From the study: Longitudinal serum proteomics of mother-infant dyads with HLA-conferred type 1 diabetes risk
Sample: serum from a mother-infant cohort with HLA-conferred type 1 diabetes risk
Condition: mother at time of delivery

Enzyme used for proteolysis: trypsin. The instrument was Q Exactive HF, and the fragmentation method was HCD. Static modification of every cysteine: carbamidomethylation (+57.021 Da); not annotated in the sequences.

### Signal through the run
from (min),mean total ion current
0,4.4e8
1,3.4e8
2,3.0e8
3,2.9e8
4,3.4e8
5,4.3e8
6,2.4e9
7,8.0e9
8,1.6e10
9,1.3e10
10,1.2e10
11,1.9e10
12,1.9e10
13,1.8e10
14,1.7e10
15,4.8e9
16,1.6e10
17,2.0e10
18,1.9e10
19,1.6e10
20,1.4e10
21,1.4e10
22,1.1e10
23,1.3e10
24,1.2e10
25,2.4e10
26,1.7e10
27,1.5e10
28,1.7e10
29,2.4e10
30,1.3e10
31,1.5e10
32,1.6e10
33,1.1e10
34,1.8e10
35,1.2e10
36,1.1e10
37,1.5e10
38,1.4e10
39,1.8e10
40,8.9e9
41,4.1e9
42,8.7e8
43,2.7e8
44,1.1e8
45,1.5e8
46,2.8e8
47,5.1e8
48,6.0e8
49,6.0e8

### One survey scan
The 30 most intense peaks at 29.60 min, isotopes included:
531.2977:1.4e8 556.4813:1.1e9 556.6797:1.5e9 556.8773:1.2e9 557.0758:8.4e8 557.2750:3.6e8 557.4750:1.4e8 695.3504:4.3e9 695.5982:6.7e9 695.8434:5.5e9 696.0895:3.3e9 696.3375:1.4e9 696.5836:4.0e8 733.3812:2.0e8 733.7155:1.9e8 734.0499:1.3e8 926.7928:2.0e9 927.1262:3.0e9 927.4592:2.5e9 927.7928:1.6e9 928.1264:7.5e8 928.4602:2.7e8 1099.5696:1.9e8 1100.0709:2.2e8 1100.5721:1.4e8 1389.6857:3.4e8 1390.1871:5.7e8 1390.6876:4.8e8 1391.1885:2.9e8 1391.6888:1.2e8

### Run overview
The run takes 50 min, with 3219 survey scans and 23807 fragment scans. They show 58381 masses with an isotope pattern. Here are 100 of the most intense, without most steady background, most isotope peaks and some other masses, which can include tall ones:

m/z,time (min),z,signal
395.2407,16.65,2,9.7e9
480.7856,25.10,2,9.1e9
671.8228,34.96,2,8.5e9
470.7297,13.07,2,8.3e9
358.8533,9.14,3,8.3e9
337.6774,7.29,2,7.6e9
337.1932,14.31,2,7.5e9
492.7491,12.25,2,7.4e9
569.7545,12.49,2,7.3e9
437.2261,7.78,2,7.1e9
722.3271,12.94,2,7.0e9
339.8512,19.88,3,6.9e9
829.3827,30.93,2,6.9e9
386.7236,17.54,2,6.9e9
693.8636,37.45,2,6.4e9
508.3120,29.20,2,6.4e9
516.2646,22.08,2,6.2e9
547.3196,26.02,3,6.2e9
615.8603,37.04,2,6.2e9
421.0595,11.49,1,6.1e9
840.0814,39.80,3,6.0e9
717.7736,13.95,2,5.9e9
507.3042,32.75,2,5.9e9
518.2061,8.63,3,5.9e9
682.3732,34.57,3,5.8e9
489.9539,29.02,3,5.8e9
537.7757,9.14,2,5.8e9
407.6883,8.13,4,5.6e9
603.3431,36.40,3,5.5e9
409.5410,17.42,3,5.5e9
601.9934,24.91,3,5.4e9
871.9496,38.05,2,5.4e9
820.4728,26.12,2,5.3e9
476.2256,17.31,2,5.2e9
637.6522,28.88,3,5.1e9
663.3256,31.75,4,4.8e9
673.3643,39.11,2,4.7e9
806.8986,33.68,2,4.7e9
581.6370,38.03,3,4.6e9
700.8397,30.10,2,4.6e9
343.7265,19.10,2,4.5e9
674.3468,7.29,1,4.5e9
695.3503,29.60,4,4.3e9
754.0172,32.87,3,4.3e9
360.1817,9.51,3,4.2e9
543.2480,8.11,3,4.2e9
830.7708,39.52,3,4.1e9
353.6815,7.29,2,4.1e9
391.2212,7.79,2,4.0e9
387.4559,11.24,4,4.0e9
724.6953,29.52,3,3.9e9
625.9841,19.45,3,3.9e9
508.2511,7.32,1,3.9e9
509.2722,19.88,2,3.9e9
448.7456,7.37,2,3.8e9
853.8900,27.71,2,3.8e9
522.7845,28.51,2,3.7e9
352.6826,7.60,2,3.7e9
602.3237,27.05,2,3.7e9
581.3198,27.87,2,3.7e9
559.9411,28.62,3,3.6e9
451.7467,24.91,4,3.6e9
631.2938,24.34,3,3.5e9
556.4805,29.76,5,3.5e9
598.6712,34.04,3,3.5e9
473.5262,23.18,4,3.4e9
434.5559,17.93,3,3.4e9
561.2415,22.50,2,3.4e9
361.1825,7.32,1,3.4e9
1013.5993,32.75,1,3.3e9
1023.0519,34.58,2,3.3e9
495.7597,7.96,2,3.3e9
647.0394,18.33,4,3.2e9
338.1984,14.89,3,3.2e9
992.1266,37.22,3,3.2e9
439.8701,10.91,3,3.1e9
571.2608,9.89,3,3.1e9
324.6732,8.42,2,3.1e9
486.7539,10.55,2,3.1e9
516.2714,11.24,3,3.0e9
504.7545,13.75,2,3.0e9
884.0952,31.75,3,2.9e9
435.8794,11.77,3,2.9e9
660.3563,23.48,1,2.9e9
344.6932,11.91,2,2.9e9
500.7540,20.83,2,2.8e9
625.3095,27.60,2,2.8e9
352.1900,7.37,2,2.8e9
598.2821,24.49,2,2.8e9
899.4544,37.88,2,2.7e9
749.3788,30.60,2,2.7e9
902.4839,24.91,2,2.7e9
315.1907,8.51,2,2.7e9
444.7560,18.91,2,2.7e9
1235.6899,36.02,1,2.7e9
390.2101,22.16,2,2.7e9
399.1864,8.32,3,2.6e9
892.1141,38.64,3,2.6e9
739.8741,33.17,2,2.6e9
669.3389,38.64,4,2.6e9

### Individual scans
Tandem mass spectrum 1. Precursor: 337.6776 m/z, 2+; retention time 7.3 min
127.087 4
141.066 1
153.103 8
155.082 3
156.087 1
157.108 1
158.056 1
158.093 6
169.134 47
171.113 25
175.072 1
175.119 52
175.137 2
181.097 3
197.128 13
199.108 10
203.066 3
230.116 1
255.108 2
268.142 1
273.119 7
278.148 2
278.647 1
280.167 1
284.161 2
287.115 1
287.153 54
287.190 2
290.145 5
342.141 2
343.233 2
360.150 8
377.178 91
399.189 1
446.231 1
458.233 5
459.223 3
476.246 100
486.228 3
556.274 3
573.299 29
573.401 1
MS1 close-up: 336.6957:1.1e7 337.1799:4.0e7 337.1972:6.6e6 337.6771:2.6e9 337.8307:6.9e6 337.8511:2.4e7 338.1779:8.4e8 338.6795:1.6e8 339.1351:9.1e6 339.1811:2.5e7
Candidate: TPGGSQK (0.65)
Protein: U2 snRNP-associated SURP motif-containing protein (U2SURP, O15042), if the peptide is right
Annotation: {"PG-CO internal": 127.087, "PG internal": 155.082, "a2": 171.113, "b2-H2O": 181.097, "b2": 199.108, "y5-NH3^2": 230.116, "GSQ-H2O internal": 255.108, "GSQ internal": 273.119, "y6-H2O^2": 278.148, "y6^2": 287.153, "y5-H2O": 458.233, "y5-NH3": 459.223, "y5": 476.246, "y6-NH3": 556.274, "y6": 573.299}

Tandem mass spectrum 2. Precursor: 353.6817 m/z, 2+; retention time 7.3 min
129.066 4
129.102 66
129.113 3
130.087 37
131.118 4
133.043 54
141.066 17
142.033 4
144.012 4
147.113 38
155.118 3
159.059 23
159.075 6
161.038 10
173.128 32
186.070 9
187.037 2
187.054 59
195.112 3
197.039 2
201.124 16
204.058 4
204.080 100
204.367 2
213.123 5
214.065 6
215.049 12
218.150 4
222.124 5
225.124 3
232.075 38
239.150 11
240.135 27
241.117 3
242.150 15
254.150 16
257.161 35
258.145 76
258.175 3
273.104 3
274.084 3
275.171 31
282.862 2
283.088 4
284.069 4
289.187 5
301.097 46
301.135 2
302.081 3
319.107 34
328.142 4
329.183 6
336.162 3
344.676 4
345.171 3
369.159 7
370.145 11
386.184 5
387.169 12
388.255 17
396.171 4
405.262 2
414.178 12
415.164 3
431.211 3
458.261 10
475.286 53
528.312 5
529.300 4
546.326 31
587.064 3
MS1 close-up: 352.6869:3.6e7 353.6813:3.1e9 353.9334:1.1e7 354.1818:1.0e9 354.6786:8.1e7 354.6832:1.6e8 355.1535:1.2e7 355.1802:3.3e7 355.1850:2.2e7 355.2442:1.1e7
Candidate: TGCIGAK (0.95)
Protein: Large ribosomal subunit protein uL5 (RPL11, P62913)
Annotation: {"y1-H2O": 129.102, "y1-NH3": 130.087, "imm C(cam)": 133.043, "b2-H2O": 141.066, "y1": 147.113, "b2": 159.075, "y2-NH3": 201.124, "y2": 218.150, "IGA internal": 242.150, "y3-H2O": 257.161, "y3-NH3": 258.145, "y3": 275.171, "b3-H2O": 301.097, "b3": 319.107, "parent-H2O^2": 344.676, "parent-NH3^2": 345.171, "y4": 388.255, "b4-H2O": 414.178}

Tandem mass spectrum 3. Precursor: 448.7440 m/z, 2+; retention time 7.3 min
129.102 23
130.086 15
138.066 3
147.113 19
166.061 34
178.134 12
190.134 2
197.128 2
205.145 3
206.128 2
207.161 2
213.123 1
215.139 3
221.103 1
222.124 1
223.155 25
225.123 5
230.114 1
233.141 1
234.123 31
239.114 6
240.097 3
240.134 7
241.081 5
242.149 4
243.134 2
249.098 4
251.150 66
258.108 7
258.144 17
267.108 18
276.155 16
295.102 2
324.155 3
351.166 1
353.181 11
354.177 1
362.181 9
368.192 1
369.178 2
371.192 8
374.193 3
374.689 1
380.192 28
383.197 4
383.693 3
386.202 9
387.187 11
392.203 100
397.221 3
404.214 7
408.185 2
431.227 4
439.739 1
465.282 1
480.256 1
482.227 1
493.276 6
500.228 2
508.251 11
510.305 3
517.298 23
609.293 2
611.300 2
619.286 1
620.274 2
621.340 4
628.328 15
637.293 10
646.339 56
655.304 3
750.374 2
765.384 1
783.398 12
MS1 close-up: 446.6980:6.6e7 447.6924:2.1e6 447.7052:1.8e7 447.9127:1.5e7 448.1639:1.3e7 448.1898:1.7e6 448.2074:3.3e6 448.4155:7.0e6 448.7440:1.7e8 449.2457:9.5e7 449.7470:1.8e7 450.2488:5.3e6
Candidate: LHELQEK (0.99)
Protein: Apolipoprotein A-I (APOA1, P02647)
Annotation: {"y1-H2O": 129.102, "y1-NH3": 130.086, "y1": 147.113, "EL-CO internal": 215.139, "a2": 223.155, "EL-H2O internal": 225.123, "QE-CO internal": 230.114, "b2-H2O": 233.141, "HE-CO internal": 239.114, "QE-H2O internal": 240.097, "LQ internal": 242.149, "EL internal": 243.134, "HE-H2O internal": 249.098, "b2": 251.150, "QE internal": 258.108, "y2-H2O": 258.144, "HE internal": 267.108, "y2": 276.155, "ELQ-H2O internal": 353.181, "b3-H2O": 362.181, "ELQ internal": 371.192, "b3": 380.192, "y6-H2O^2": 383.197, "y6-NH3^2": 383.693, "y3-H2O": 386.202, "y3-NH3": 387.187, "y6^2": 392.203, "y3": 404.214, "parent-H2O^2": 439.739, "a4": 465.282, "b4": 493.276, "HELQ internal": 508.251, "y4": 517.298, "b5": 621.340, "y5-H2O": 628.328, "y5": 646.339, "b6": 750.374, "y6-H2O": 765.384, "y6": 783.398}

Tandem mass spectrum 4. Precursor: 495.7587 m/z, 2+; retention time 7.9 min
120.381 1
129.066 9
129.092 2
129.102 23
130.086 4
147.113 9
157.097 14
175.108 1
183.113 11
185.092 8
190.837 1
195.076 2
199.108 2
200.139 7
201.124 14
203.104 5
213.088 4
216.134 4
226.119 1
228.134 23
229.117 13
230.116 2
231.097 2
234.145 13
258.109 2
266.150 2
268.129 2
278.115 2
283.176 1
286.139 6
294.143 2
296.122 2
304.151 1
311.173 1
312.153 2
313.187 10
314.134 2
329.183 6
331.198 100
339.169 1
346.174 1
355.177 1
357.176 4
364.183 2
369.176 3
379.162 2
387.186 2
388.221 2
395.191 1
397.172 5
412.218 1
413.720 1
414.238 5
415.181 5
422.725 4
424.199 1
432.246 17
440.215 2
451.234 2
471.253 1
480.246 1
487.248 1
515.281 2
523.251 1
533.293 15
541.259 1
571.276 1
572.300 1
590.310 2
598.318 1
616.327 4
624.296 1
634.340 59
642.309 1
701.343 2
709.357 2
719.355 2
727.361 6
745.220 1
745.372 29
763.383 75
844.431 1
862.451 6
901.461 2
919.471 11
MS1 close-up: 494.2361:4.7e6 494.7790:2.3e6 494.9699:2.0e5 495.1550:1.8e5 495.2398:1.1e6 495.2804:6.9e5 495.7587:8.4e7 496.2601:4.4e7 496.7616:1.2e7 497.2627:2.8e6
Candidate: AGVETTTPSK (0.99)
Protein: Immunoglobulin lambda constant 2 (IGLC2, P0DOY2) (or a close relative)
Annotation: {"b2": 129.066, "y1-H2O": 129.102, "y1-NH3": 130.086, "y1": 147.113, "GV internal": 157.097, "TT-CO internal": 175.108, "PS internal": 185.092, "TP internal": 199.108, "a3": 200.139, "VE-CO internal": 201.124, "TT internal": 203.104, "ET-H2O internal": 213.088, "y2-H2O": 216.134, "b3": 228.134, "VE internal": 229.117, "ET internal": 231.097, "y2": 234.145, "GVE-H2O internal": 268.129, "GVE internal": 286.139, "TTT internal": 304.151, "y3-H2O": 313.187, "a4": 329.183, "y3": 331.198, "b4-H2O": 339.169, "b4": 357.176, "GVET internal": 387.186, "y4-H2O": 414.238, "y8-H2O^2": 422.725, "y4": 432.246, "b5-H2O": 440.215, "y9-H2O^2": 451.234, "parent-NH3^2": 487.248, "y5-H2O": 515.281, "y5": 533.293, "b6-H2O": 541.259, "y6-H2O": 616.327, "y6": 634.340, "b7-H2O": 642.309, "y7-H2O": 745.372, "y7": 763.383, "y8": 862.451, "y9-H2O": 901.461, "y9": 919.471}

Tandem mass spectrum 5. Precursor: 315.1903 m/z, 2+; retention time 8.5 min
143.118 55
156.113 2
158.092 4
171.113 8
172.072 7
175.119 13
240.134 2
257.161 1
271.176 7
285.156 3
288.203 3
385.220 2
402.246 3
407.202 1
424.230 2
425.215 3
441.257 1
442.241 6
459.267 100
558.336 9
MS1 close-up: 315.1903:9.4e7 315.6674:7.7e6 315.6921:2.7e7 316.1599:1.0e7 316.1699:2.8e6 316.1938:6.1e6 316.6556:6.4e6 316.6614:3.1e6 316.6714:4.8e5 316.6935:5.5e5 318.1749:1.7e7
Candidate: LGGGGLR (0.65) or GLGAGVR (0.30)
Another sequence also explains some of the peaks.
Protein: RNA-binding protein MEX3A (MEX3A, A1L020), if the peptide is right
Annotation (first sequence): {"a2": 143.118, "y1-NH3": 158.092, "b2": 171.113, "GGG internal": 172.072, "y1": 175.119, "a4": 257.161, "y2-NH3": 271.176, "b4": 285.156, "y2": 288.203, "y4-NH3": 385.220, "y4": 402.246, "y5-NH3": 442.241, "y5": 459.267}

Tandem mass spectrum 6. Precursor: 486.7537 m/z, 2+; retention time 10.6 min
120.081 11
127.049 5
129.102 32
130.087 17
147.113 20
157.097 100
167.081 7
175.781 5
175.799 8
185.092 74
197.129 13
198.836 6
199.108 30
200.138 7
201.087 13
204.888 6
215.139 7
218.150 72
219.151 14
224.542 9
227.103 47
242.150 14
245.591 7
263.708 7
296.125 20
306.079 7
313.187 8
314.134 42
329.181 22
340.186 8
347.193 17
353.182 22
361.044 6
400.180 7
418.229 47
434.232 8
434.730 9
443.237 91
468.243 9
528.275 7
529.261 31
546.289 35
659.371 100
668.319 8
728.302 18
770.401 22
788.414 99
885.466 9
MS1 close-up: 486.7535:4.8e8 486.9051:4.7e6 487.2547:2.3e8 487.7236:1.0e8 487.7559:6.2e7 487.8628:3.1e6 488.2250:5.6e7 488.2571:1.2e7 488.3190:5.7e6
Candidate: SPELQAEAK (0.99)
Protein: Apolipoprotein A-II (APOA2, P02652)
Annotation: {"y1-H2O": 129.102, "y1-NH3": 130.087, "y1": 147.113, "a2": 157.097, "b2-H2O": 167.081, "b2": 185.092, "PE-CO internal": 199.108, "y2-H2O": 200.138, "AE internal": 201.087, "y2": 218.150, "PE internal": 227.103, "LQ internal": 242.150, "b3-H2O": 296.125, "LQA internal": 313.187, "b3": 314.134, "y3-H2O": 329.181, "PEL internal": 340.186, "y3": 347.193, "QAEA internal": 400.180, "y4": 418.229, "y8-H2O^2": 434.232, "y8-H2O^2 M+1": 434.730, "y8^2": 443.237, "PELQ internal": 468.243, "y5-H2O": 528.275, "y5-NH3": 529.261, "y5": 546.289, "y6": 659.371, "y7-H2O": 770.401, "y7": 788.414, "y8": 885.466}

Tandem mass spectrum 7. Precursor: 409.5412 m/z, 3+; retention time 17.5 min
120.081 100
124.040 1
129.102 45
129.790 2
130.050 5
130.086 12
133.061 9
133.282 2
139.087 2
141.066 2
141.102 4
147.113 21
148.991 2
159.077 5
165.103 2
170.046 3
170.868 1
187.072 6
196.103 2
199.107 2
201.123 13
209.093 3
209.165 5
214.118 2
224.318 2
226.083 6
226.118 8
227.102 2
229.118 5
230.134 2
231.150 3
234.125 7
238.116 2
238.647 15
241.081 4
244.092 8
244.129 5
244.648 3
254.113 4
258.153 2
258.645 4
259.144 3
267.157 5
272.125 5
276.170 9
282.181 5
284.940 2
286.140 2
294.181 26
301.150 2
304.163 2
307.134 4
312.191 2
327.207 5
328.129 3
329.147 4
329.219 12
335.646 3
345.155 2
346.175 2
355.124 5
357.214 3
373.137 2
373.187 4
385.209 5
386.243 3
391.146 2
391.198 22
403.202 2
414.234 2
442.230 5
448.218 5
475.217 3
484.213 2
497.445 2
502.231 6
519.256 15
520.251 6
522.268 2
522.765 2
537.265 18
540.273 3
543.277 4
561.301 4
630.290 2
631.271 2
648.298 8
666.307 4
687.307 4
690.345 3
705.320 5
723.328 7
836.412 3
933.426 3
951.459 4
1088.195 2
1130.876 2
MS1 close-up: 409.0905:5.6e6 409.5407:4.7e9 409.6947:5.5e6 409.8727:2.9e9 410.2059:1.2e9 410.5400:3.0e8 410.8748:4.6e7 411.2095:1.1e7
Candidate: FKDLGEENFK (0.99)
Protein: Albumin (ALB, P02768)
Annotation: {"imm F": 120.081, "y1-H2O": 129.102, "y1-NH3": 130.086, "y1": 147.113, "GE-CO internal": 159.077, "GE internal": 187.072, "b3^2": 196.103, "DL-CO internal": 201.123, "EN-H2O internal": 226.083, "DL internal": 229.118, "EN internal": 244.092, "b4-NH3^2": 244.129, "b2-NH3": 259.144, "b2": 276.170, "DLG internal": 286.140, "y2": 294.181, "EEN-H2O internal": 355.124, "KDL internal": 357.214, "EEN internal": 373.137, "b3-H2O": 373.187, "b3": 391.198, "KDLG internal": 414.234, "y4-H2O": 519.256, "y4": 537.265, "y9^2": 540.273, "b5": 561.301, "y5-H2O": 648.298, "y5": 666.307, "b6": 690.345, "y6-H2O": 705.320, "y6": 723.328, "y7": 836.412, "b8": 933.426}

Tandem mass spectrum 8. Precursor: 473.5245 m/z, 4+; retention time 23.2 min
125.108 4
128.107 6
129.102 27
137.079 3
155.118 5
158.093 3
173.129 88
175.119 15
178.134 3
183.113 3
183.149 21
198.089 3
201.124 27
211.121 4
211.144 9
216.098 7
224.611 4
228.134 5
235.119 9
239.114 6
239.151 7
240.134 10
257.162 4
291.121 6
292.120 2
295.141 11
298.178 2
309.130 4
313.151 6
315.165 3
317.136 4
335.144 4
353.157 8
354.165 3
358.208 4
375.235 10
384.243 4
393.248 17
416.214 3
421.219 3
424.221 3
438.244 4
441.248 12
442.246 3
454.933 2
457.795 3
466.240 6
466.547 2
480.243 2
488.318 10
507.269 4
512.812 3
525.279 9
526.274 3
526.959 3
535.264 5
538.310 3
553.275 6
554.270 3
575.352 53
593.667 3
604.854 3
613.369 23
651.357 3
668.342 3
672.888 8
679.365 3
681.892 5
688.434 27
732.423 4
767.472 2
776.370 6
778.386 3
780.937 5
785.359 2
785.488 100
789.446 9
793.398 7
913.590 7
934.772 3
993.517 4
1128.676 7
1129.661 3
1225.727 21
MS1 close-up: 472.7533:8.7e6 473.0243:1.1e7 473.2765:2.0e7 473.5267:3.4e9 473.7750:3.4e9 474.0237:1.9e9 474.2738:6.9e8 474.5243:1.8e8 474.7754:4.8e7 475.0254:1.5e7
Candidate: LSINTHPSQKPLSITVR (0.99)
Protein: Complement C3 (C3, P01024)
Annotation: {"y1-NH3": 158.093, "a2": 173.129, "y1": 175.119, "b2-H2O": 183.113, "PL-CO internal": 183.149, "NT-H2O internal": 198.089, "b2": 201.124, "TH-CO internal": 211.121, "PL internal": 211.144, "NT internal": 216.098, "IN internal": 228.134, "HP internal": 235.119, "TH internal": 239.114, "y2-NH3": 257.162, "PSQ-H2O internal": 295.141, "PLS internal": 298.178, "PSQ internal": 313.151, "SIN internal": 315.165, "NTH-H2O internal": 335.144, "NTH internal": 353.157, "y3-NH3": 358.208, "y3": 375.235, "y7-H2O^2": 384.243, "y7^2": 393.248, "SINT internal": 416.214, "PSQK internal": 441.248, "y12^3": 454.933, "INTH internal": 466.240, "y4": 488.318, "y9-NH3^2": 512.812, "y5": 575.352, "y11-NH3^2": 604.854, "y11^2": 613.369, "y12-H2O^2": 672.888, "y12^2": 681.892, "y6": 688.434, "y13^2": 732.423, "y7-H2O": 767.472, "y14-NH3^2": 780.937, "y7": 785.488, "y14^2": 789.446, "y8": 913.590, "y10": 1128.676, "y11": 1225.727}

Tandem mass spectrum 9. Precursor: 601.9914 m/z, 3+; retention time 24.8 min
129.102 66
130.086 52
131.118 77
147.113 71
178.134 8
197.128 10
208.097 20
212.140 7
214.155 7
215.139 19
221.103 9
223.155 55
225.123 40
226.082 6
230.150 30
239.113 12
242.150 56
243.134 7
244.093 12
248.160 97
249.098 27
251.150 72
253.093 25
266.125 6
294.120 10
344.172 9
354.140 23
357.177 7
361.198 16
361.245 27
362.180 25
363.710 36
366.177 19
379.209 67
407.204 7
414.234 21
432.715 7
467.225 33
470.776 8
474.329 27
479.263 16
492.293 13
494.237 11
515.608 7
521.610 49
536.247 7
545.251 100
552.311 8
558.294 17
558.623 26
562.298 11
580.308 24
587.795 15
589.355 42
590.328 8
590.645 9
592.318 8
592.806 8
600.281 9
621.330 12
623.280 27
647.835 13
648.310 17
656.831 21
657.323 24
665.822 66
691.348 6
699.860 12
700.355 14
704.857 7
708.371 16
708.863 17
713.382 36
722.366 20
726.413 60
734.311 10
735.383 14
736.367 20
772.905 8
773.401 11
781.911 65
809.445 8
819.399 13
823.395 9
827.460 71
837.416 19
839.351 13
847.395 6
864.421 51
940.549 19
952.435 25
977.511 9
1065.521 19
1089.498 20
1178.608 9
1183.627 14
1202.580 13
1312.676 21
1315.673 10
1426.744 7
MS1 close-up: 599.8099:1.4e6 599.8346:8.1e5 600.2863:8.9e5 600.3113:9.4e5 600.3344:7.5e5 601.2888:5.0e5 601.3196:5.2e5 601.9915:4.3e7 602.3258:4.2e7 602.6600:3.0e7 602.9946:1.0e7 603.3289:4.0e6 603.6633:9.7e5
Candidate: LQHLENELTHDIITK (0.99)
Protein: Alpha-1-antitrypsin (SERPINA1, P01009)
Annotation: {"y1-H2O": 129.102, "y1-NH3": 130.086, "y1": 147.113, "LT-H2O internal": 197.128, "a2": 214.155, "LT internal": 215.139, "TH-H2O internal": 221.103, "HL-CO internal": 223.155, "b2-NH3": 225.123, "EN-H2O internal": 226.082, "y2-H2O": 230.150, "TH internal": 239.113, "b2": 242.150, "LE internal": 243.134, "EN internal": 244.093, "y2": 248.160, "HL internal": 251.150, "HD internal": 253.093, "QH internal": 266.125, "THD internal": 354.140, "LEN internal": 357.177, "b3-H2O": 361.198, "y3": 361.245, "b3-NH3": 362.180, "y6^2": 363.710, "HDI internal": 366.177, "b3": 379.209, "y7^2": 414.234, "b7^2": 432.715, "LTHD internal": 467.225, "y8^2": 470.776, "y4": 474.329, "HDII internal": 479.263, "b4": 492.293, "HLEN internal": 494.237, "y13^3": 521.610, "y5": 589.355, "y10^2": 592.318, "b5": 621.330, "y11-H2O^2": 647.835, "b11^2": 665.822, "y12^2": 713.382, "b12^2": 722.366, "y6": 726.413, "b6": 735.383, "y13-H2O^2": 772.905, "y13-NH3^2": 773.401, "y13^2": 781.911, "y7-H2O": 809.445, "y7": 827.460, "b7-NH3": 847.395, "b7": 864.421, "y8": 940.549, "b8": 977.511, "y10": 1183.627, "y11": 1312.676}

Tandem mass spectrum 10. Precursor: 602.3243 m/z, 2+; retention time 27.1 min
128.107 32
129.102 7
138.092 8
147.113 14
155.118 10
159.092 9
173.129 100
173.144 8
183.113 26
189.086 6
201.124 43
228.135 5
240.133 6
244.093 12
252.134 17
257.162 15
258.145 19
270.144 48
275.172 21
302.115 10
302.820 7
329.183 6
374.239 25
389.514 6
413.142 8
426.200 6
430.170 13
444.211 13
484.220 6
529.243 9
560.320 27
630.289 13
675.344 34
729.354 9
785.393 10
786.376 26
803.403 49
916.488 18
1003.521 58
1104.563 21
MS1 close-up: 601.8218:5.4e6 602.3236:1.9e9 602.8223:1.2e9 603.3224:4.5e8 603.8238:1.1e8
Candidate: VTSIQDWVQK (0.99)
Protein: Haptoglobin (HP, P00738)
Annotation: {"y1-H2O": 129.102, "y1": 147.113, "imm W": 159.092, "a2": 173.129, "b2-H2O": 183.113, "TS internal": 189.086, "b2": 201.124, "VQ internal": 228.135, "QD internal": 244.093, "y2-H2O": 257.162, "y2-NH3": 258.145, "b3-H2O": 270.144, "y2": 275.172, "DW internal": 302.115, "SIQ internal": 329.183, "y3": 374.239, "QDW internal": 430.170, "SIQD internal": 444.211, "QDWV internal": 529.243, "y4": 560.320, "y5": 675.344, "y6-H2O": 785.393, "y6-NH3": 786.376, "y6": 803.403, "y7": 916.488, "y8": 1003.521, "y9": 1104.563}

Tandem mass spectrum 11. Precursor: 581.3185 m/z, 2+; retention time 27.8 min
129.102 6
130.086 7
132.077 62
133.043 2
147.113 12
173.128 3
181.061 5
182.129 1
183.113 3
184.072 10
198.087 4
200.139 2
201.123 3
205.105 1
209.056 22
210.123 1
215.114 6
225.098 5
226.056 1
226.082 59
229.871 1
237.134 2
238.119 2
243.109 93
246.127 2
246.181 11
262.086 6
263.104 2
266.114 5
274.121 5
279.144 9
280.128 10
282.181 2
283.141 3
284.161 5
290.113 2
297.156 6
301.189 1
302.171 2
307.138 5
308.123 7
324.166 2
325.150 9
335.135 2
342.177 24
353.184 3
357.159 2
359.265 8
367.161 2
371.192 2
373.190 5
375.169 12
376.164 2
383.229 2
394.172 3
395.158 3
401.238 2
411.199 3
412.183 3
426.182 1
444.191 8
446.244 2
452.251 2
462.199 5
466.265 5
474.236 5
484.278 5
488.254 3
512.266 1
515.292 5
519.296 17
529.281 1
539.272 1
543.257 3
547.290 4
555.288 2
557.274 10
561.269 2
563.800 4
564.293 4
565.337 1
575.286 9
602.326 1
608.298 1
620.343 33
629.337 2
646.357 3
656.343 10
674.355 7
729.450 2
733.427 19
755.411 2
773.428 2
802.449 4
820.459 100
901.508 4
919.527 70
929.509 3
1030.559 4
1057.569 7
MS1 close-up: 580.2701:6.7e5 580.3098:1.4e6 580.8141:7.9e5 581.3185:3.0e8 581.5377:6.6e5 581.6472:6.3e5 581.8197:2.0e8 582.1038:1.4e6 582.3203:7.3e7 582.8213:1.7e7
Candidate: NQVSLTCLVK (0.99)
Protein: Immunoglobulin gamma-1 heavy chain (P0DOX5) (or a close relative)
Annotation: {"y1-H2O": 129.102, "y1-NH3": 130.086, "imm C(cam)": 133.043, "y1": 147.113, "SL-CO internal": 173.128, "SL-H2O internal": 183.113, "SL internal": 201.123, "a2": 215.114, "b2-H2O": 225.098, "b2-NH3": 226.082, "b2": 243.109, "CL-CO internal": 246.127, "y2": 246.181, "TC internal": 262.086, "CL internal": 274.121, "SLT-H2O internal": 284.161, "SLT internal": 302.171, "b3-H2O": 324.166, "b3-NH3": 325.150, "b3": 342.177, "LTC-H2O internal": 357.159, "y3": 359.265, "CLV internal": 373.190, "LTC internal": 375.169, "VSLT internal": 401.238, "b4-H2O": 411.199, "b4-NH3": 412.183, "SLTC internal": 462.199, "TCLV internal": 474.236, "LTCL internal": 488.254, "y9-H2O^2": 515.292, "y4": 519.296, "y5": 620.343, "y6": 733.427, "y7-H2O": 802.449, "y7": 820.459, "y8": 919.527, "y9-NH3": 1030.559}

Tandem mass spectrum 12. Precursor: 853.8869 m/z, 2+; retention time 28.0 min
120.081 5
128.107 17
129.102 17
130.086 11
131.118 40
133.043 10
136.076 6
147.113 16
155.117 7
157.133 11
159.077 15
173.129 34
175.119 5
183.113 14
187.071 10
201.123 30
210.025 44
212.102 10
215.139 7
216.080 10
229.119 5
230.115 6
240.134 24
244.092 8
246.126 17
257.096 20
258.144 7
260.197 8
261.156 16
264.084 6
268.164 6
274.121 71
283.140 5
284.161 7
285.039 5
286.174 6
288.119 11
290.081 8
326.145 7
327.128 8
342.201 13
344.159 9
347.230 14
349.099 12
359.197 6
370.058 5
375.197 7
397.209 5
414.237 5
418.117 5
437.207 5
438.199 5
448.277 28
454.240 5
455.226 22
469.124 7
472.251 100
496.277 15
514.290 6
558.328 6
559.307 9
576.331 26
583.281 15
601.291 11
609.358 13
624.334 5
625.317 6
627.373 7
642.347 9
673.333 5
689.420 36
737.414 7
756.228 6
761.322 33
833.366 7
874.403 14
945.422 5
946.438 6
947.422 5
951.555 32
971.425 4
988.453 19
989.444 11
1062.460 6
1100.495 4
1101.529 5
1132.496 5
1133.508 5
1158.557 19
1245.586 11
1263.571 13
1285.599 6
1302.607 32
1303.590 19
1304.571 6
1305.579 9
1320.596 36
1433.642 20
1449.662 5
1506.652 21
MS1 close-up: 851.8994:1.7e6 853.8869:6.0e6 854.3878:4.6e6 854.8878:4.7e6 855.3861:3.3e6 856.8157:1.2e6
Candidate: LCMGSGLNLCEPNNK (0.99)
Protein: Serotransferrin (TF, P02787)
Annotation: {"y1-H2O": 129.102, "y1-NH3": 130.086, "imm C(cam)": 133.043, "y1": 147.113, "SGL-H2O internal": 240.134, "a2": 246.126, "SGL internal": 258.144, "y2": 261.156, "b2": 274.121, "PNN internal": 326.145, "CMG internal": 349.099, "y3": 375.197, "y4-H2O": 454.240, "y4-NH3": 455.226, "y4": 472.251, "y5-H2O": 583.281, "y5": 601.291, "y6": 761.322, "b8": 833.366, "y7": 874.403, "b9": 946.438, "y8-NH3": 971.425, "y8": 988.453, "y9": 1101.529, "y10": 1158.557, "y11": 1245.586, "y12-NH3": 1285.599, "y12": 1302.607, "y13": 1433.642}

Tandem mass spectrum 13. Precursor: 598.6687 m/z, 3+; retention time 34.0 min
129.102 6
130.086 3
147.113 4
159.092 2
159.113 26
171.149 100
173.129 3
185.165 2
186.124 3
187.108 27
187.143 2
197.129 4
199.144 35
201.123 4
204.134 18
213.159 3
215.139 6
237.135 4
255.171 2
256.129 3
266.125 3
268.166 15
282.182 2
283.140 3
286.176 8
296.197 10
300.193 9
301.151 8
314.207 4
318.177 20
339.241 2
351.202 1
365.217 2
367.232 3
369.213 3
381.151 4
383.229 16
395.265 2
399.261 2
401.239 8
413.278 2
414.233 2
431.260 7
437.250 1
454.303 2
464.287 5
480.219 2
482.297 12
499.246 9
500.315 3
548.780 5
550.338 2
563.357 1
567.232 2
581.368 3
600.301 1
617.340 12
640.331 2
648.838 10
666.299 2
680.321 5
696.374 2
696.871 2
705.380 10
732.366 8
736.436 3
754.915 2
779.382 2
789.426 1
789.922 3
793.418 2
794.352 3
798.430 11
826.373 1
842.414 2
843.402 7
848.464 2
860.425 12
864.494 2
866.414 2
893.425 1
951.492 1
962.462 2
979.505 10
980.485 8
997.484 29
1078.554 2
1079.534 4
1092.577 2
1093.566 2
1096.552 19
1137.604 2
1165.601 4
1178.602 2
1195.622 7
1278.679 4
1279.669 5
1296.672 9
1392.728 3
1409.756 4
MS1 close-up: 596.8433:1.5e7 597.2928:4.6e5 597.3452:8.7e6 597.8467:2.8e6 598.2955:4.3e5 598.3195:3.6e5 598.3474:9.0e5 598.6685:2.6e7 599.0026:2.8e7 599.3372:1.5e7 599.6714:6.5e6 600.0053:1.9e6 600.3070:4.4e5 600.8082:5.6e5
Candidate: VVSVLTVVHQDWLNGK (0.99)
Protein: Immunoglobulin heavy constant gamma 2 (IGHG2, P01859)
Annotation: {"y1-H2O": 129.102, "y1-NH3": 130.086, "y1": 147.113, "imm W": 159.092, "a2": 171.149, "TV-CO internal": 173.129, "VL-CO internal": 185.165, "y2-H2O": 186.124, "y2-NH3": 187.108, "LT-CO internal": 187.143, "LT-H2O internal": 197.129, "b2": 199.144, "TV internal": 201.123, "y2": 204.134, "VL internal": 213.159, "LT internal": 215.139, "VH internal": 237.135, "HQ internal": 266.125, "b3-H2O": 268.166, "SVL-H2O internal": 282.182, "b3": 286.176, "VLT-H2O internal": 296.197, "SVL internal": 300.193, "y3-NH3": 301.151, "VLT internal": 314.207, "y3": 318.177, "b4-H2O": 367.232, "HQD internal": 381.151, "VSVL internal": 399.261, "SVLT internal": 401.239, "VLTV internal": 413.278, "y4-NH3": 414.233, "y4": 431.260, "TVVH internal": 437.250, "VHQD internal": 480.219, "y8^2": 499.246, "y9^2": 548.780, "HQDW internal": 567.232, "b6-H2O": 581.368, "y5": 617.340, "y11-NH3^2": 640.331, "y11^2": 648.838, "y12-H2O^2": 696.374, "y12-NH3^2": 696.871, "y12^2": 705.380, "y6": 732.366, "y13^2": 754.915, "y14-H2O^2": 789.426, "y14-NH3^2": 789.922, "y14^2": 798.430, "y7-H2O": 842.414, "y7-NH3": 843.402, "y7": 860.425, "y8": 997.484, "y9-NH3": 1079.534, "y9": 1096.552, "y10-NH3": 1178.602, "y10": 1195.622, "y11": 1296.672, "y12-NH3": 1392.728, "y12": 1409.756}

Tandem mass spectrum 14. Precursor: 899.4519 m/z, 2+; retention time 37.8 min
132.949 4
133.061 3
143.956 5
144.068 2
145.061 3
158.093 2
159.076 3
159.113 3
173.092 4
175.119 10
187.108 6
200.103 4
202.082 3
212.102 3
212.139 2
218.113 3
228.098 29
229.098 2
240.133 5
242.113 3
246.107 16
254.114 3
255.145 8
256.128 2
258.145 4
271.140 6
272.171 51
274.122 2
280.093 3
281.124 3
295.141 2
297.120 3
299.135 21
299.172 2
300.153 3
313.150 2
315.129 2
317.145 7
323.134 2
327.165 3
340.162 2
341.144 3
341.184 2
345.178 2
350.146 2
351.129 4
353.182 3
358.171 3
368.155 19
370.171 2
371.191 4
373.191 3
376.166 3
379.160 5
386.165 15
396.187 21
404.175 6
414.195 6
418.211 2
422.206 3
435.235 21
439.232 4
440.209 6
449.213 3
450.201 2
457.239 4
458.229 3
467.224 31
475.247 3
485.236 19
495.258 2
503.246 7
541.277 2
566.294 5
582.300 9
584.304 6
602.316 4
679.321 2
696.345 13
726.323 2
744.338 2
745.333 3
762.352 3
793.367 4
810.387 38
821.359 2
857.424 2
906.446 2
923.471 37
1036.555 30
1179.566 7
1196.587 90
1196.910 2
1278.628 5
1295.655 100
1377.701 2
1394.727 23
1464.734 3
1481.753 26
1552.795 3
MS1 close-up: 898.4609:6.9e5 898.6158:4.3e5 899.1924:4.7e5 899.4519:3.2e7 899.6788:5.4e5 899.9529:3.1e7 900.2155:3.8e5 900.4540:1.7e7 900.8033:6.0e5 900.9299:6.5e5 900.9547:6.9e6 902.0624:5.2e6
Candidate: SGTASVVCLLNNFYPR (0.99)
Protein: Immunoglobulin kappa light chain (P0DOX7) (or a close relative)
Annotation: {"b2": 145.061, "y1-NH3": 158.093, "GT internal": 159.076, "SV-CO internal": 159.113, "TA internal": 173.092, "y1": 175.119, "SV internal": 187.108, "a3": 218.113, "b3-H2O": 228.098, "ASV-H2O internal": 240.133, "b3": 246.107, "y2-NH3": 255.145, "ASV internal": 258.145, "y2": 272.171, "CL internal": 274.122, "b4-H2O": 299.135, "b4": 317.145, "VCL internal": 373.191, "b5-H2O": 386.165, "b5": 404.175, "y3-NH3": 418.211, "y3": 435.235, "a6": 475.247, "b6-H2O": 485.236, "b6": 503.246, "y4": 582.300, "b7-H2O": 584.304, "b7": 602.316, "y5-NH3": 679.321, "y5": 696.345, "b8-H2O": 744.338, "y6-NH3": 793.367, "y6": 810.387, "b9-H2O": 857.424, "y7-NH3": 906.446, "y7": 923.471, "y8": 1036.555, "y9-NH3": 1179.566, "y9": 1196.587, "y10-NH3": 1278.628, "y10": 1295.655, "y11-NH3": 1377.701, "y11": 1394.727, "y12-NH3": 1464.734, "y12": 1481.753, "y13": 1552.795}

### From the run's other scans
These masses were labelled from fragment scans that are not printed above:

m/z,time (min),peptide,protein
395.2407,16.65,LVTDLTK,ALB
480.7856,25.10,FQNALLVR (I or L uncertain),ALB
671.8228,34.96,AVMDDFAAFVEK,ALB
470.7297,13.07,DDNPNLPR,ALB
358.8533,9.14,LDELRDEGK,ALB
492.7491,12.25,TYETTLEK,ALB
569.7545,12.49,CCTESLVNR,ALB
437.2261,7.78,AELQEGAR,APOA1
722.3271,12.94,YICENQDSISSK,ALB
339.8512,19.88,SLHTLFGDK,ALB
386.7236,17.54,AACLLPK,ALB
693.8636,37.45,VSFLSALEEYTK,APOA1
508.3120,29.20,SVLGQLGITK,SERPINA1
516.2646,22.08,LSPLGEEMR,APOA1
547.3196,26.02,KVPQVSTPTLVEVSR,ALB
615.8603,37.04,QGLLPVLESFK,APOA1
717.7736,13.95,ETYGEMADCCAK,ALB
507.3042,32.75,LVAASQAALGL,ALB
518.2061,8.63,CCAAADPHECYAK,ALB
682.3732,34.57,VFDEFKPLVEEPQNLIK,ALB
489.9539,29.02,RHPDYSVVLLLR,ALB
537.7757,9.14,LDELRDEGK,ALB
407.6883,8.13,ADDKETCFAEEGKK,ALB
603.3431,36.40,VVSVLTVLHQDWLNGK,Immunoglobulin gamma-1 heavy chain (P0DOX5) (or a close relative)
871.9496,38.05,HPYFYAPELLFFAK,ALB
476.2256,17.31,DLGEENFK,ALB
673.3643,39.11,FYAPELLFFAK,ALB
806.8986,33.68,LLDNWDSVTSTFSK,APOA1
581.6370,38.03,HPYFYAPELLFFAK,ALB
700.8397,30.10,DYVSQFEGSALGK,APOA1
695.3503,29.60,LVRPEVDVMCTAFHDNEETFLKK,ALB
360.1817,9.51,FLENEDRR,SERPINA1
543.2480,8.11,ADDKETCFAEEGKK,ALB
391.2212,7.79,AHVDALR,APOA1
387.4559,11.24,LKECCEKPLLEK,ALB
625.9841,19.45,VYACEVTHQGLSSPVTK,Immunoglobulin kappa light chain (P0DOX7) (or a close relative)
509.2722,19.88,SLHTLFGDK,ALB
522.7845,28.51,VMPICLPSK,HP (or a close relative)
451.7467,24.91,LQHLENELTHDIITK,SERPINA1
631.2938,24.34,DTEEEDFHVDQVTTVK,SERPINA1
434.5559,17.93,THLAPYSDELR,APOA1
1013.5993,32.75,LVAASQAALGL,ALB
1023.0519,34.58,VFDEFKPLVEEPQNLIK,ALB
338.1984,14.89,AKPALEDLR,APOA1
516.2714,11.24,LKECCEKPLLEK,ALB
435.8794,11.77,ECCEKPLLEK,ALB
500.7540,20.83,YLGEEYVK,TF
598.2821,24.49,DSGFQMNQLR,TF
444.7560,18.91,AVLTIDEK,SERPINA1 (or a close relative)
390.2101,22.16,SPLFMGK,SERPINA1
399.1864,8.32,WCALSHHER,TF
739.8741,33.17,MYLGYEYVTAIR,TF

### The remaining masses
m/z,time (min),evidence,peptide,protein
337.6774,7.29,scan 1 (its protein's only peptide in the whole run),TPGGSQK (uncertain),"U2SURP, if the peptide is right (rests on one peptide)"
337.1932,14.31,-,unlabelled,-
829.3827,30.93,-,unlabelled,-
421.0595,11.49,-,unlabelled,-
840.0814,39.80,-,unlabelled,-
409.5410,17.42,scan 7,FKDLGEENFK,ALB
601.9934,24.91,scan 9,LQHLENELTHDIITK,SERPINA1
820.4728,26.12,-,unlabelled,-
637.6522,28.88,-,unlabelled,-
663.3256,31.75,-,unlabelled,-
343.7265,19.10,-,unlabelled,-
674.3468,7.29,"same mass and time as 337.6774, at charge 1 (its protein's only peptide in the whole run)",TPGGSQK (uncertain),"U2SURP, if the peptide is right (rests on one peptide)"
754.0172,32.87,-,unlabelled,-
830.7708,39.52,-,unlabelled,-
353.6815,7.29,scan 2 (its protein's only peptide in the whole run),TGCIGAK,RPL11 (rests on one peptide)
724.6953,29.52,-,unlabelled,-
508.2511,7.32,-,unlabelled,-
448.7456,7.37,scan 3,LHELQEK,APOA1
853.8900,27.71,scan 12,LCMGSGLNLCEPNNK,TF
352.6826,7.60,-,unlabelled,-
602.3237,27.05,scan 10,VTSIQDWVQK,HP
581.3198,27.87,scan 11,NQVSLTCLVK,Immunoglobulin gamma-1 heavy chain (P0DOX5) (or a close relative)
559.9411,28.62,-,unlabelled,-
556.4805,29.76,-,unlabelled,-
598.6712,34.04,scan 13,VVSVLTVVHQDWLNGK,IGHG2
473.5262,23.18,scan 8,LSINTHPSQKPLSITVR,C3
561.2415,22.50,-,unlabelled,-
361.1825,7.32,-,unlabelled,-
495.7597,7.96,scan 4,AGVETTTPSK,IGLC2 (or a close relative)
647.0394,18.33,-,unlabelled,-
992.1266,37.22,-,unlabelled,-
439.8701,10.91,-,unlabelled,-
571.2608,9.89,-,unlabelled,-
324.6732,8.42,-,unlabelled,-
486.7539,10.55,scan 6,SPELQAEAK,APOA2
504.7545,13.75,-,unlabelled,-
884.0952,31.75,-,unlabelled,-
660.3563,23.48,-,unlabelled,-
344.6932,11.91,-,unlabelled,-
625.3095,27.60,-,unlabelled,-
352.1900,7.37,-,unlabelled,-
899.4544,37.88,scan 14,SGTASVVCLLNNFYPR,Immunoglobulin kappa light chain (P0DOX7) (or a close relative)
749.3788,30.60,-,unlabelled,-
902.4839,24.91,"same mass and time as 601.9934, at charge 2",LQHLENELTHDIITK,SERPINA1
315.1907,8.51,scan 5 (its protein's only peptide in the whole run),LGGGGLR (uncertain),"MEX3A, if the peptide is right (rests on one peptide)"
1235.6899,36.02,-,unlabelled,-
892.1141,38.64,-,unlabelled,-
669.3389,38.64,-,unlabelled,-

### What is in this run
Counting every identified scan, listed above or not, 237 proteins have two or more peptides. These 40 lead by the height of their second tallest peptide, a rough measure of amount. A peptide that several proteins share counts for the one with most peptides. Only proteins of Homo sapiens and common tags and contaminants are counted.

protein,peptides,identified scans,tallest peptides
"Albumin (ALB, P02768)",230,1308,1.1e10 9.7e9 9.1e9
"Alpha-1-antitrypsin (SERPINA1, P01009)",92,297,7.5e9 6.4e9 5.4e9
"Apolipoprotein A-I (APOA1, P02647)",62,232,7.1e9 6.4e9 6.2e9
"Haptoglobin (HP, P00738)",53,182,3.7e9 3.7e9 2.3e9
Immunoglobulin gamma-1 heavy chain (P0DOX5),45,143,5.5e9 3.7e9 2.9e9
"Serotransferrin (TF, P02787)",89,323,3.8e9 3.1e9 2.8e9
Immunoglobulin kappa light chain (P0DOX7),22,71,3.9e9 2.7e9 1.5e9
"Apolipoprotein A-II (APOA2, P02652)",23,50,3.1e9 2.4e9 1.6e9
"Alpha-2-macroglobulin (A2M, P01023)",153,361,2.1e9 1.9e9 1.8e9
"Immunoglobulin heavy constant gamma 2 (IGHG2, P01859)",22,71,3.5e9 1.9e9 1.5e9
"Immunoglobulin heavy constant alpha 1 (IGHA1, P01876)",26,70,2.0e9 1.8e9 1.8e9
"Alpha-1-acid glycoprotein 1 (ORM1, P02763)",17,44,1.8e9 1.6e9 1.5e9
"Complement C3 (C3, P01024)",189,414,3.4e9 1.5e9 1.5e9
"Trypsin (P00761, Sus scrofa), a common contaminant",16,40,3.6e9 1.5e9 8.8e8
"Hemopexin (HPX, P02790)",46,126,1.3e9 1.3e9 1.2e9
"Vitamin D-binding protein (GC, P02774)",44,84,1.6e9 1.3e9 8.8e8
"Immunoglobulin heavy constant mu (IGHM, P01871)",29,80,1.2e9 1.1e9 9.8e8
"Hemoglobin subunit beta (HBB, P68871)",14,24,1.1e9 1.0e9 6.9e8
"Kininogen-1 (KNG1, P01042)",40,72,1.4e9 9.2e8 8.7e8
Immunoglobulin lambda-1 light chain (P0DOX8) (or a close relative),15,42,1.3e9 8.4e8 7.0e8
"Alpha-2-HS-glycoprotein (AHSG, P02765)",18,46,9.5e8 7.9e8 5.7e8
"Apolipoprotein C-III (APOC3, P02656)",11,23,1.4e9 7.9e8 3.3e8
"Ceruloplasmin (CP, P00450)",91,189,8.4e8 7.2e8 5.4e8
"Pregnancy zone protein (PZP, P20742)",66,119,8.7e8 6.9e8 5.9e8
"Apolipoprotein A-IV (APOA4, P06727)",35,66,9.2e8 6.9e8 3.4e8
"Alpha-1B-glycoprotein (A1BG, P04217)",18,40,7.5e8 6.9e8 4.6e8
"Hemoglobin subunit alpha (HBA1, P69905)",9,22,6.8e8 6.2e8 5.6e8
"Vitronectin (VTN, P04004)",20,39,6.3e8 6.1e8 4.0e8
"Alpha-1-antichymotrypsin (SERPINA3, P01011)",35,69,7.3e8 5.4e8 4.9e8
"Angiotensinogen (AGT, P01019)",22,51,6.0e8 5.3e8 5.2e8
"Apolipoprotein C-I (APOC1, P02654)",9,14,6.0e8 5.3e8 4.7e8
"Inter-alpha-trypsin inhibitor heavy chain H1 (ITIH1, P19827)",40,69,5.3e8 5.2e8 3.6e8
"Immunoglobulin lambda constant 2 (IGLC2, P0DOY2) (or a close relative)",2,10,3.3e9 5.2e8
"Inter-alpha-trypsin inhibitor heavy chain H4 (ITIH4, Q14624)",53,103,5.4e8 5.0e8 4.3e8
"Complement C4-B (C4B, P0C0L5)",97,183,4.8e8 4.8e8 4.7e8
"Inter-alpha-trypsin inhibitor heavy chain H2 (ITIH2, P19823)",45,83,4.9e8 4.5e8 4.2e8
"Prothrombin (F2, P00734)",36,68,5.2e8 4.5e8 2.6e8
"Complement factor B (CFB, P00751)",52,91,4.8e8 4.3e8 3.3e8
"Protein AMBP (AMBP, P02760)",19,29,5.0e8 4.2e8 1.9e8
"Plasma protease C1 inhibitor (SERPING1, P05155)",26,58,6.0e8 4.1e8 4.0e8

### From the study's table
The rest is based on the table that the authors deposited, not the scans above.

== Serum protein levels across pregnancy, postpartum, cord blood and the first year of life in humans ==

Serum was collected from mothers at the third trimester, at delivery and three months postpartum, and from their infants at birth (cord blood) and at 3, 6, 9 and 12 months. The infants carried genetic susceptibility to type 1 diabetes and were weaned to either extensively hydrolyzed or regular formula. Mother and infant samples come from different people, so differences between them mix age, pregnancy and individual effects.

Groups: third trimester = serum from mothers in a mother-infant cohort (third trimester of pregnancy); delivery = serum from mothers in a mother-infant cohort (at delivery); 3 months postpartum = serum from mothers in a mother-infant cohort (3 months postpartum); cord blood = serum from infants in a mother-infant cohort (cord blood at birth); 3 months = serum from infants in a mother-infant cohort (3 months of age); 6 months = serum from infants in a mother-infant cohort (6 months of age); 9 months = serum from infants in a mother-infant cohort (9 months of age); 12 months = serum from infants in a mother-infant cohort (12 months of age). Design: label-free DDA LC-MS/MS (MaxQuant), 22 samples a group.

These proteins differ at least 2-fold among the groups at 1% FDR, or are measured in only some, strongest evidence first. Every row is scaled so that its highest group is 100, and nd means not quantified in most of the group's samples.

gene_name,accession,name,third trimester,delivery,3 months postpartum,cord blood,3 months,6 months,9 months,12 months
IGHA1,P01876,Immunoglobulin heavy constant alpha 1,84,85,100,<1,8,12,16,17
HP,P00738,Haptoglobin,70,100,86,<1,47,59,60,64
SHBG,P04278,Sex hormone-binding globulin,100,83,6,3,29,35,34,28
IGJ,FVYHLSDLCK,Immunoglobulin J chain,88,90,100,4,32,29,39,38
CD5L,O43866,CD5 antigen-like,94,88,100,5,42,41,52,54
FGA,P02671,Fibrinogen alpha chain,12,14,6,100,6,7,6,5
HBA1,P69905,Hemoglobin subunit alpha,6,7,9,100,8,13,10,10
C9,P02748,Complement component C9,69,100,51,6,23,23,31,38
HGFAC,Q04756,Hepatocyte growth factor activator serine protease,13,7,46,34,75,100,76,77
PIGR,P01833,Polymeric immunoglobulin receptor,91,100,33,7,41,34,26,24
FETUB,Q9UGM5,Fetuin-B,100,64,27,8,13,13,20,23
C4BPA,P04003,C4b-binding protein alpha chain,78,77,100,9,71,72,75,81
GGH,Q92820,Gamma-glutamyl hydrolase,9,10,10,100,49,28,23,20
TNXB,P22105,Tenascin-X,11,9,18,100,83,65,62,55
ADIPOQ,Q15848,Adiponectin,10,9,14,60,100,55,42,35
IGHV4-28,A0A0C4DH34,Immunoglobulin heavy variable 4-28,26,24,45,100,14,9,10,12
IGHM,P01871,Immunoglobulin heavy constant mu,84,79,100,10,45,44,55,62
TGFBI,Q15582,Transforming growth factor-beta-induced protein ig-h3,25,22,10,100,40,25,21,23
HPR,P00739,Haptoglobin-related protein,100,90,92,12,37,39,43,43
APOL1,O14791,Apolipoprotein L1,100,94,80,12,41,45,48,51
CD14,P08571,Monocyte differentiation antigen CD14,60,100,63,12,69,70,91,81
CDH5,P33151,Cadherin-5,16,12,25,91,100,56,47,50
SERPINA10,Q9UK55,Protein Z-dependent protease inhibitor,85,100,48,13,27,31,35,37
LBP,P18428,Lipopolysaccharide-binding protein,47,100,20,20,16,14,13,17
IGFALS,P35858,Insulin-like growth factor-binding protein complex acid labile subunit,100,77,63,14,23,19,23,28
THBS4/COMP,P35443,Thrombospondin-4,8,6,12,78,100,72,64,83
PROZ,P22891,Vitamin K-dependent protein Z,100,79,39,15,28,29,37,40
F9,P00740,Coagulation factor IX,74,100,60,15,38,37,44,46
CST3,P01034,Cystatin-C,15,26,16,100,33,32,27,24
IGHG4,P01861,Immunoglobulin heavy constant gamma 4,63,62,85,100,25,16,19,21
HRG,P04196,Histidine-rich glycoprotein,50,44,100,17,68,81,88,85
IGFBP3,P17936,Insulin-like growth factor-binding protein 3,100,91,79,17,27,26,29,34
SELL,P14151,L-selectin,21,18,40,46,86,100,97,86
TFRC,P02786,Transferrin receptor protein 1,22,18,20,100,63,59,62,63
HBD/HBB,P02042,Hemoglobin subunit delta,11,14,18,100,11,21,19,16
PCYOX1,Q9UHG3,Prenylcysteine oxidase 1,100,82,35,15,32,46,52,52
IGHV3-72,A0A0B4J1Y9,Immunoglobulin heavy variable 3-72,54,52,80,100,20,20,26,33
IGHG2,P01859,Immunoglobulin heavy constant gamma 2,78,73,100,91,38,23,21,24
AGT,P01019,Angiotensinogen,100,71,21,51,34,32,23,26
B2M,P61769,Beta-2-microglobulin,18,24,25,100,43,26,29,33
C8G,P07360,Complement component C8 gamma chain,97,100,95,22,71,70,74,79
IGHV2-26,A0A0B4J1V2,Immunoglobulin heavy variable 2-26,22,22,38,51,54,83,88,100
CP,P00450,Ceruloplasmin,100,97,62,23,49,53,54,58
PGLYRP2,Q96PD5,N-acetylmuramoyl-L-alanine amidase,25,23,55,61,97,100,94,86
LRG1,P02750,Leucine-rich alpha-2-glycoprotein,55,100,43,23,41,42,42,44
BCHE,P06276,Cholinesterase,27,24,55,33,100,95,96,92
SPARC,P09486,SPARC,24,25,33,68,100,80,74,60
VWF,P04275,von Willebrand factor,44,100,17,45,33,22,17,16
APOA4,P06727,Apolipoprotein A-IV,31,30,51,25,100,87,69,67
C8A,P07357,Complement component C8 alpha chain,78,82,100,26,79,75,78,86
PON1,P27169,Serum paraoxonase/arylesterase 1,100,90,89,26,52,58,62,67
IGHV5-51,A0A0C4DH38,Immunoglobulin heavy variable 5-51,30,27,48,61,56,74,90,100
APOB,P04114,Apolipoprotein B-100,100,97,81,28,81,77,82,82
LGALS3BP,Q08380,Galectin-3-binding protein,95,100,28,80,96,91,71,64
C8B,P07358,Complement component C8 beta chain,83,85,100,28,74,74,78,82
FN1,P02751,Fibronectin,69,84,93,28,84,95,100,95
LUM,P51884,Lumican,29,39,49,81,100,94,88,96
IGKV3D-20,A0A0C4DH25,Immunoglobulin kappa variable 3D-20,68,56,84,100,35,30,34,38
IGKV2D-28/IGKV2-40/IGKV2D-29/…,P01615,Immunoglobulin kappa variable 2D-28,66,61,92,100,35,30,38,42
KLKB1,P03952,Plasma kallikrein,100,78,95,31,76,82,81,86
LCP1,P13796,Plastin-2,25,25,40,66,85,85,100,89
IGHV3-49,A0A0A0MS15,Immunoglobulin heavy variable 3-49,48,42,69,100,30,38,52,67
LCAT,P04180,Phosphatidylcholine-sterol acyltransferase,85,77,84,32,99,86,89,100
PROS1,P07225,Vitamin K-dependent protein S,70,67,96,32,93,100,95,99
HABP2,Q14520,Factor VII-activating protease,100,95,57,33,40,40,47,50
CD44,P16070,CD44 antigen,29,31,39,100,97,88,66,80
CPB2,Q96IY4,Carboxypeptidase B2,100,90,81,33,44,55,66,67
FBLN1,P23142,Fibulin-1,100,98,33,83,62,47,43,42
IGKV3D-7,A0A0C4DH55,Immunoglobulin kappa variable 3D-7,76,75,95,100,33,35,43,45
APOC3,P02656,Apolipoprotein C-III,97,100,68,33,40,44,42,43
IGKC,P01834,Immunoglobulin kappa constant,72,67,93,100,43,33,38,43
VTN,P04004,Vitronectin,100,93,47,34,45,48,47,50
SERPINA7,P05543,Thyroxine-binding globulin,86,84,35,100,78,63,58,54
IGHG1,P01857,Immunoglobulin heavy constant gamma 1,51,46,62,100,36,35,39,40
SERPINA6,P08185,Corticosteroid-binding globulin,100,85,51,35,48,56,57,62
CFB,P00751,Complement factor B,97,100,90,36,71,64,64,69
IGLC7,A0M8Q6,Immunoglobulin lambda constant 7,71,60,100,88,36,37,43,47
SAA4,P35542,Serum amyloid A-4 protein,48,100,74,31,62,62,61,64
SERPING1,P05155,Plasma protease C1 inhibitor,37,53,71,61,92,91,95,100
CLEC3B,P05452,Tetranectin,41,38,82,85,84,96,95,100
F5,P12259,Coagulation factor V,38,59,41,100,84,76,69,68
A2M,P01023,Alpha-2-macroglobulin,46,38,46,94,100,98,96,98
IGLL5/IGLC1/IGLC7,B9A064,Immunoglobulin lambda-like polypeptide 5,71,68,100,96,38,40,41,47
MASP1,P48740,Mannan-binding lectin serine protease 1,49,40,35,47,100,77,71,74
C6,P13671,Complement component C6,89,100,98,39,79,77,81,93
TTR,P02766,Transthyretin,81,83,100,36,54,44,55,46
IGHG3/IGHG4/IGHG1,P01860,Immunoglobulin heavy constant gamma 3,70,63,83,100,40,39,43,47
GP1BA,P07359,Platelet glycoprotein Ib alpha chain,36,33,37,100,84,79,68,52
HPX,P02790,Hemopexin,100,100,99,41,86,89,92,93
SERPINA3,P01011,Alpha-1-antichymotrypsin,68,100,67,41,57,57,59,57
MASP2,O00187,Mannan-binding lectin serine protease 2,92,100,46,37,96,69,66,64
A1BG,P04217,Alpha-1B-glycoprotein,99,100,71,42,66,69,68,70
IGHV4-61/IGHV4-4/IGHV4-31,A0A0C4DH41,Immunoglobulin heavy variable 4-61,44,42,73,100,58,74,88,98
PLG,P00747,Plasminogen,100,81,73,44,57,59,66,65
PPBP,P02775,Platelet basic protein,44,46,55,100,85,89,80,72
KNG1,P01042,Kininogen-1,100,89,79,45,71,70,71,70
THBS1,P07996,Thrombospondin-1,45,31,73,100,82,90,88,69
IGKV1-12,A0A0C4DH73,Immunoglobulin kappa variable 1-12,45,38,60,94,66,79,93,100
IGKV4-1,P06312,Immunoglobulin kappa variable 4-1,70,60,100,92,46,51,64,64
IGHV1-69-2/IGHV1-3,A0A0G2JMI3,Immunoglobulin heavy variable 1-69-2,36,34,51,69,60,89,96,100
IGHV3-64,A0A075B6Q5,Immunoglobulin heavy variable 3-64,32,30,47,57,70,80,100,94
CETP,P11597,Cholesteryl ester transfer protein,69,27,35,100,88,48,43,62
ITIH4,Q14624,Inter-alpha-trypsin inhibitor heavy chain H4,99,100,85,47,50,57,61,65
SERPIND1,P05546,Heparin cofactor 2,100,85,82,47,72,81,85,90
SERPINC1,P01008,Antithrombin-III,54,47,75,74,99,95,100,95
F12,P00748,Coagulation factor XII,100,96,59,43,63,62,65,64
SERPINA1,P01009,Alpha-1-antitrypsin,92,100,56,62,59,52,49,52
ORM1,P02763,Alpha-1-acid glycoprotein 1,57,92,100,40,74,70,68,76
APOD,P05090,Apolipoprotein D,85,71,100,53,54,50,48,48
IGHV1-18,A0A0C4DH31,Immunoglobulin heavy variable 1-18,39,33,44,76,56,63,100,86
C7,P10643,Complement component C7,54,60,50,100,85,86,85,84
IGKV3D-11,A0A0A0MRZ8,Immunoglobulin kappa variable 3D-11,55,45,74,100,34,45,56,58
APOM,O95445,Apolipoprotein M,57,49,66,60,97,100,80,68
ORM2,P19652,Alpha-1-acid glycoprotein 2,61,74,100,47,84,81,78,86
LYZ,P61626,Lysozyme C,28,38,36,100,48,38,37,33
BTD,P43251,Biotinidase,67,63,68,39,86,100,91,92
IGLV7-46,A0A075B6I9,Immunoglobulin lambda variable 7-46,74,68,100,95,34,41,52,57
F10,P00742,Coagulation factor X,97,100,79,49,60,63,57,57
IGLV3-12/IGLV3-9,A0A075B6K2,Immunoglobulin lambda variable 3-12,30,23,34,59,51,73,100,81
CPN1,P15169,Carboxypeptidase N catalytic chain,80,87,68,50,100,95,88,79
PF4/PF4V1,P02776,Platelet factor 4,46,49,56,100,77,77,68,58
IGKV2-24,A0A0C4DH68,Immunoglobulin kappa variable 2-24,74,60,96,100,37,34,36,46
IGKV1-27/IGKV1-8/IGKV1-9,A0A075B6S5,Immunoglobulin kappa variable 1-27,62,52,78,100,42,48,54,63
CFHR1/CFHR2,Q03591,Complement factor H-related protein 1,93,100,70,43,61,65,65,64
IGLV3-16,A0A075B6K0,Immunoglobulin lambda variable 3-16,34,27,47,42,54,77,100,97
HBB,P68871,Hemoglobin subunit beta,24,31,40,100,27,51,45,40
IGHV3-23/IGHV3-74/IGHV3-66,P01764,Immunoglobulin heavy variable 3-23,55,43,68,59,55,77,100,99
IGHV6-1,A0A0B4J1U7,Immunoglobulin heavy variable 6-1,51,45,72,100,44,43,45,47
HSPG2,P98160,Basement membrane-specific heparan sulfate proteoglycan core protein,26,30,25,100,79,58,44,24
IGKV3D-15,A0A087WSY6,Immunoglobulin kappa variable 3D-15,56,38,74,100,41,58,75,69
IGKV1-8/IGKV1-9,A0A0C4DH67,Immunoglobulin kappa variable 1-8,46,36,77,57,46,74,79,100
FCGBP,Q9Y6R7,IgGFc-binding protein,83,82,71,81,100,52,36,43
IGLV3-10,A0A075B6K4,Immunoglobulin lambda variable 3-10,57,47,62,83,56,80,96,100
PLTP,P55058,Phospholipid transfer protein,42,48,68,100,80,82,67,88
SERPINA4,P29622,Kallistatin,71,48,79,84,100,90,85,87
CRTAC1,Q9NQ79,Cartilage acidic protein 1,65,34,98,52,70,100,89,99
IGHV3-73/IGHV3-49,A0A0B4J1V6,Immunoglobulin heavy variable 3-73,53,43,80,60,58,75,93,100

IgA and IgM are nearly absent from cord blood and rise through infancy without reaching maternal levels. Both are known not to cross the placenta. Sex hormone-binding globulin, polymeric immunoglobulin receptor and fetuin-B peak in pregnancy, while hemoglobin and fibrinogen peak in cord serum, probably reflecting hemolysis and incomplete clotting of cord samples.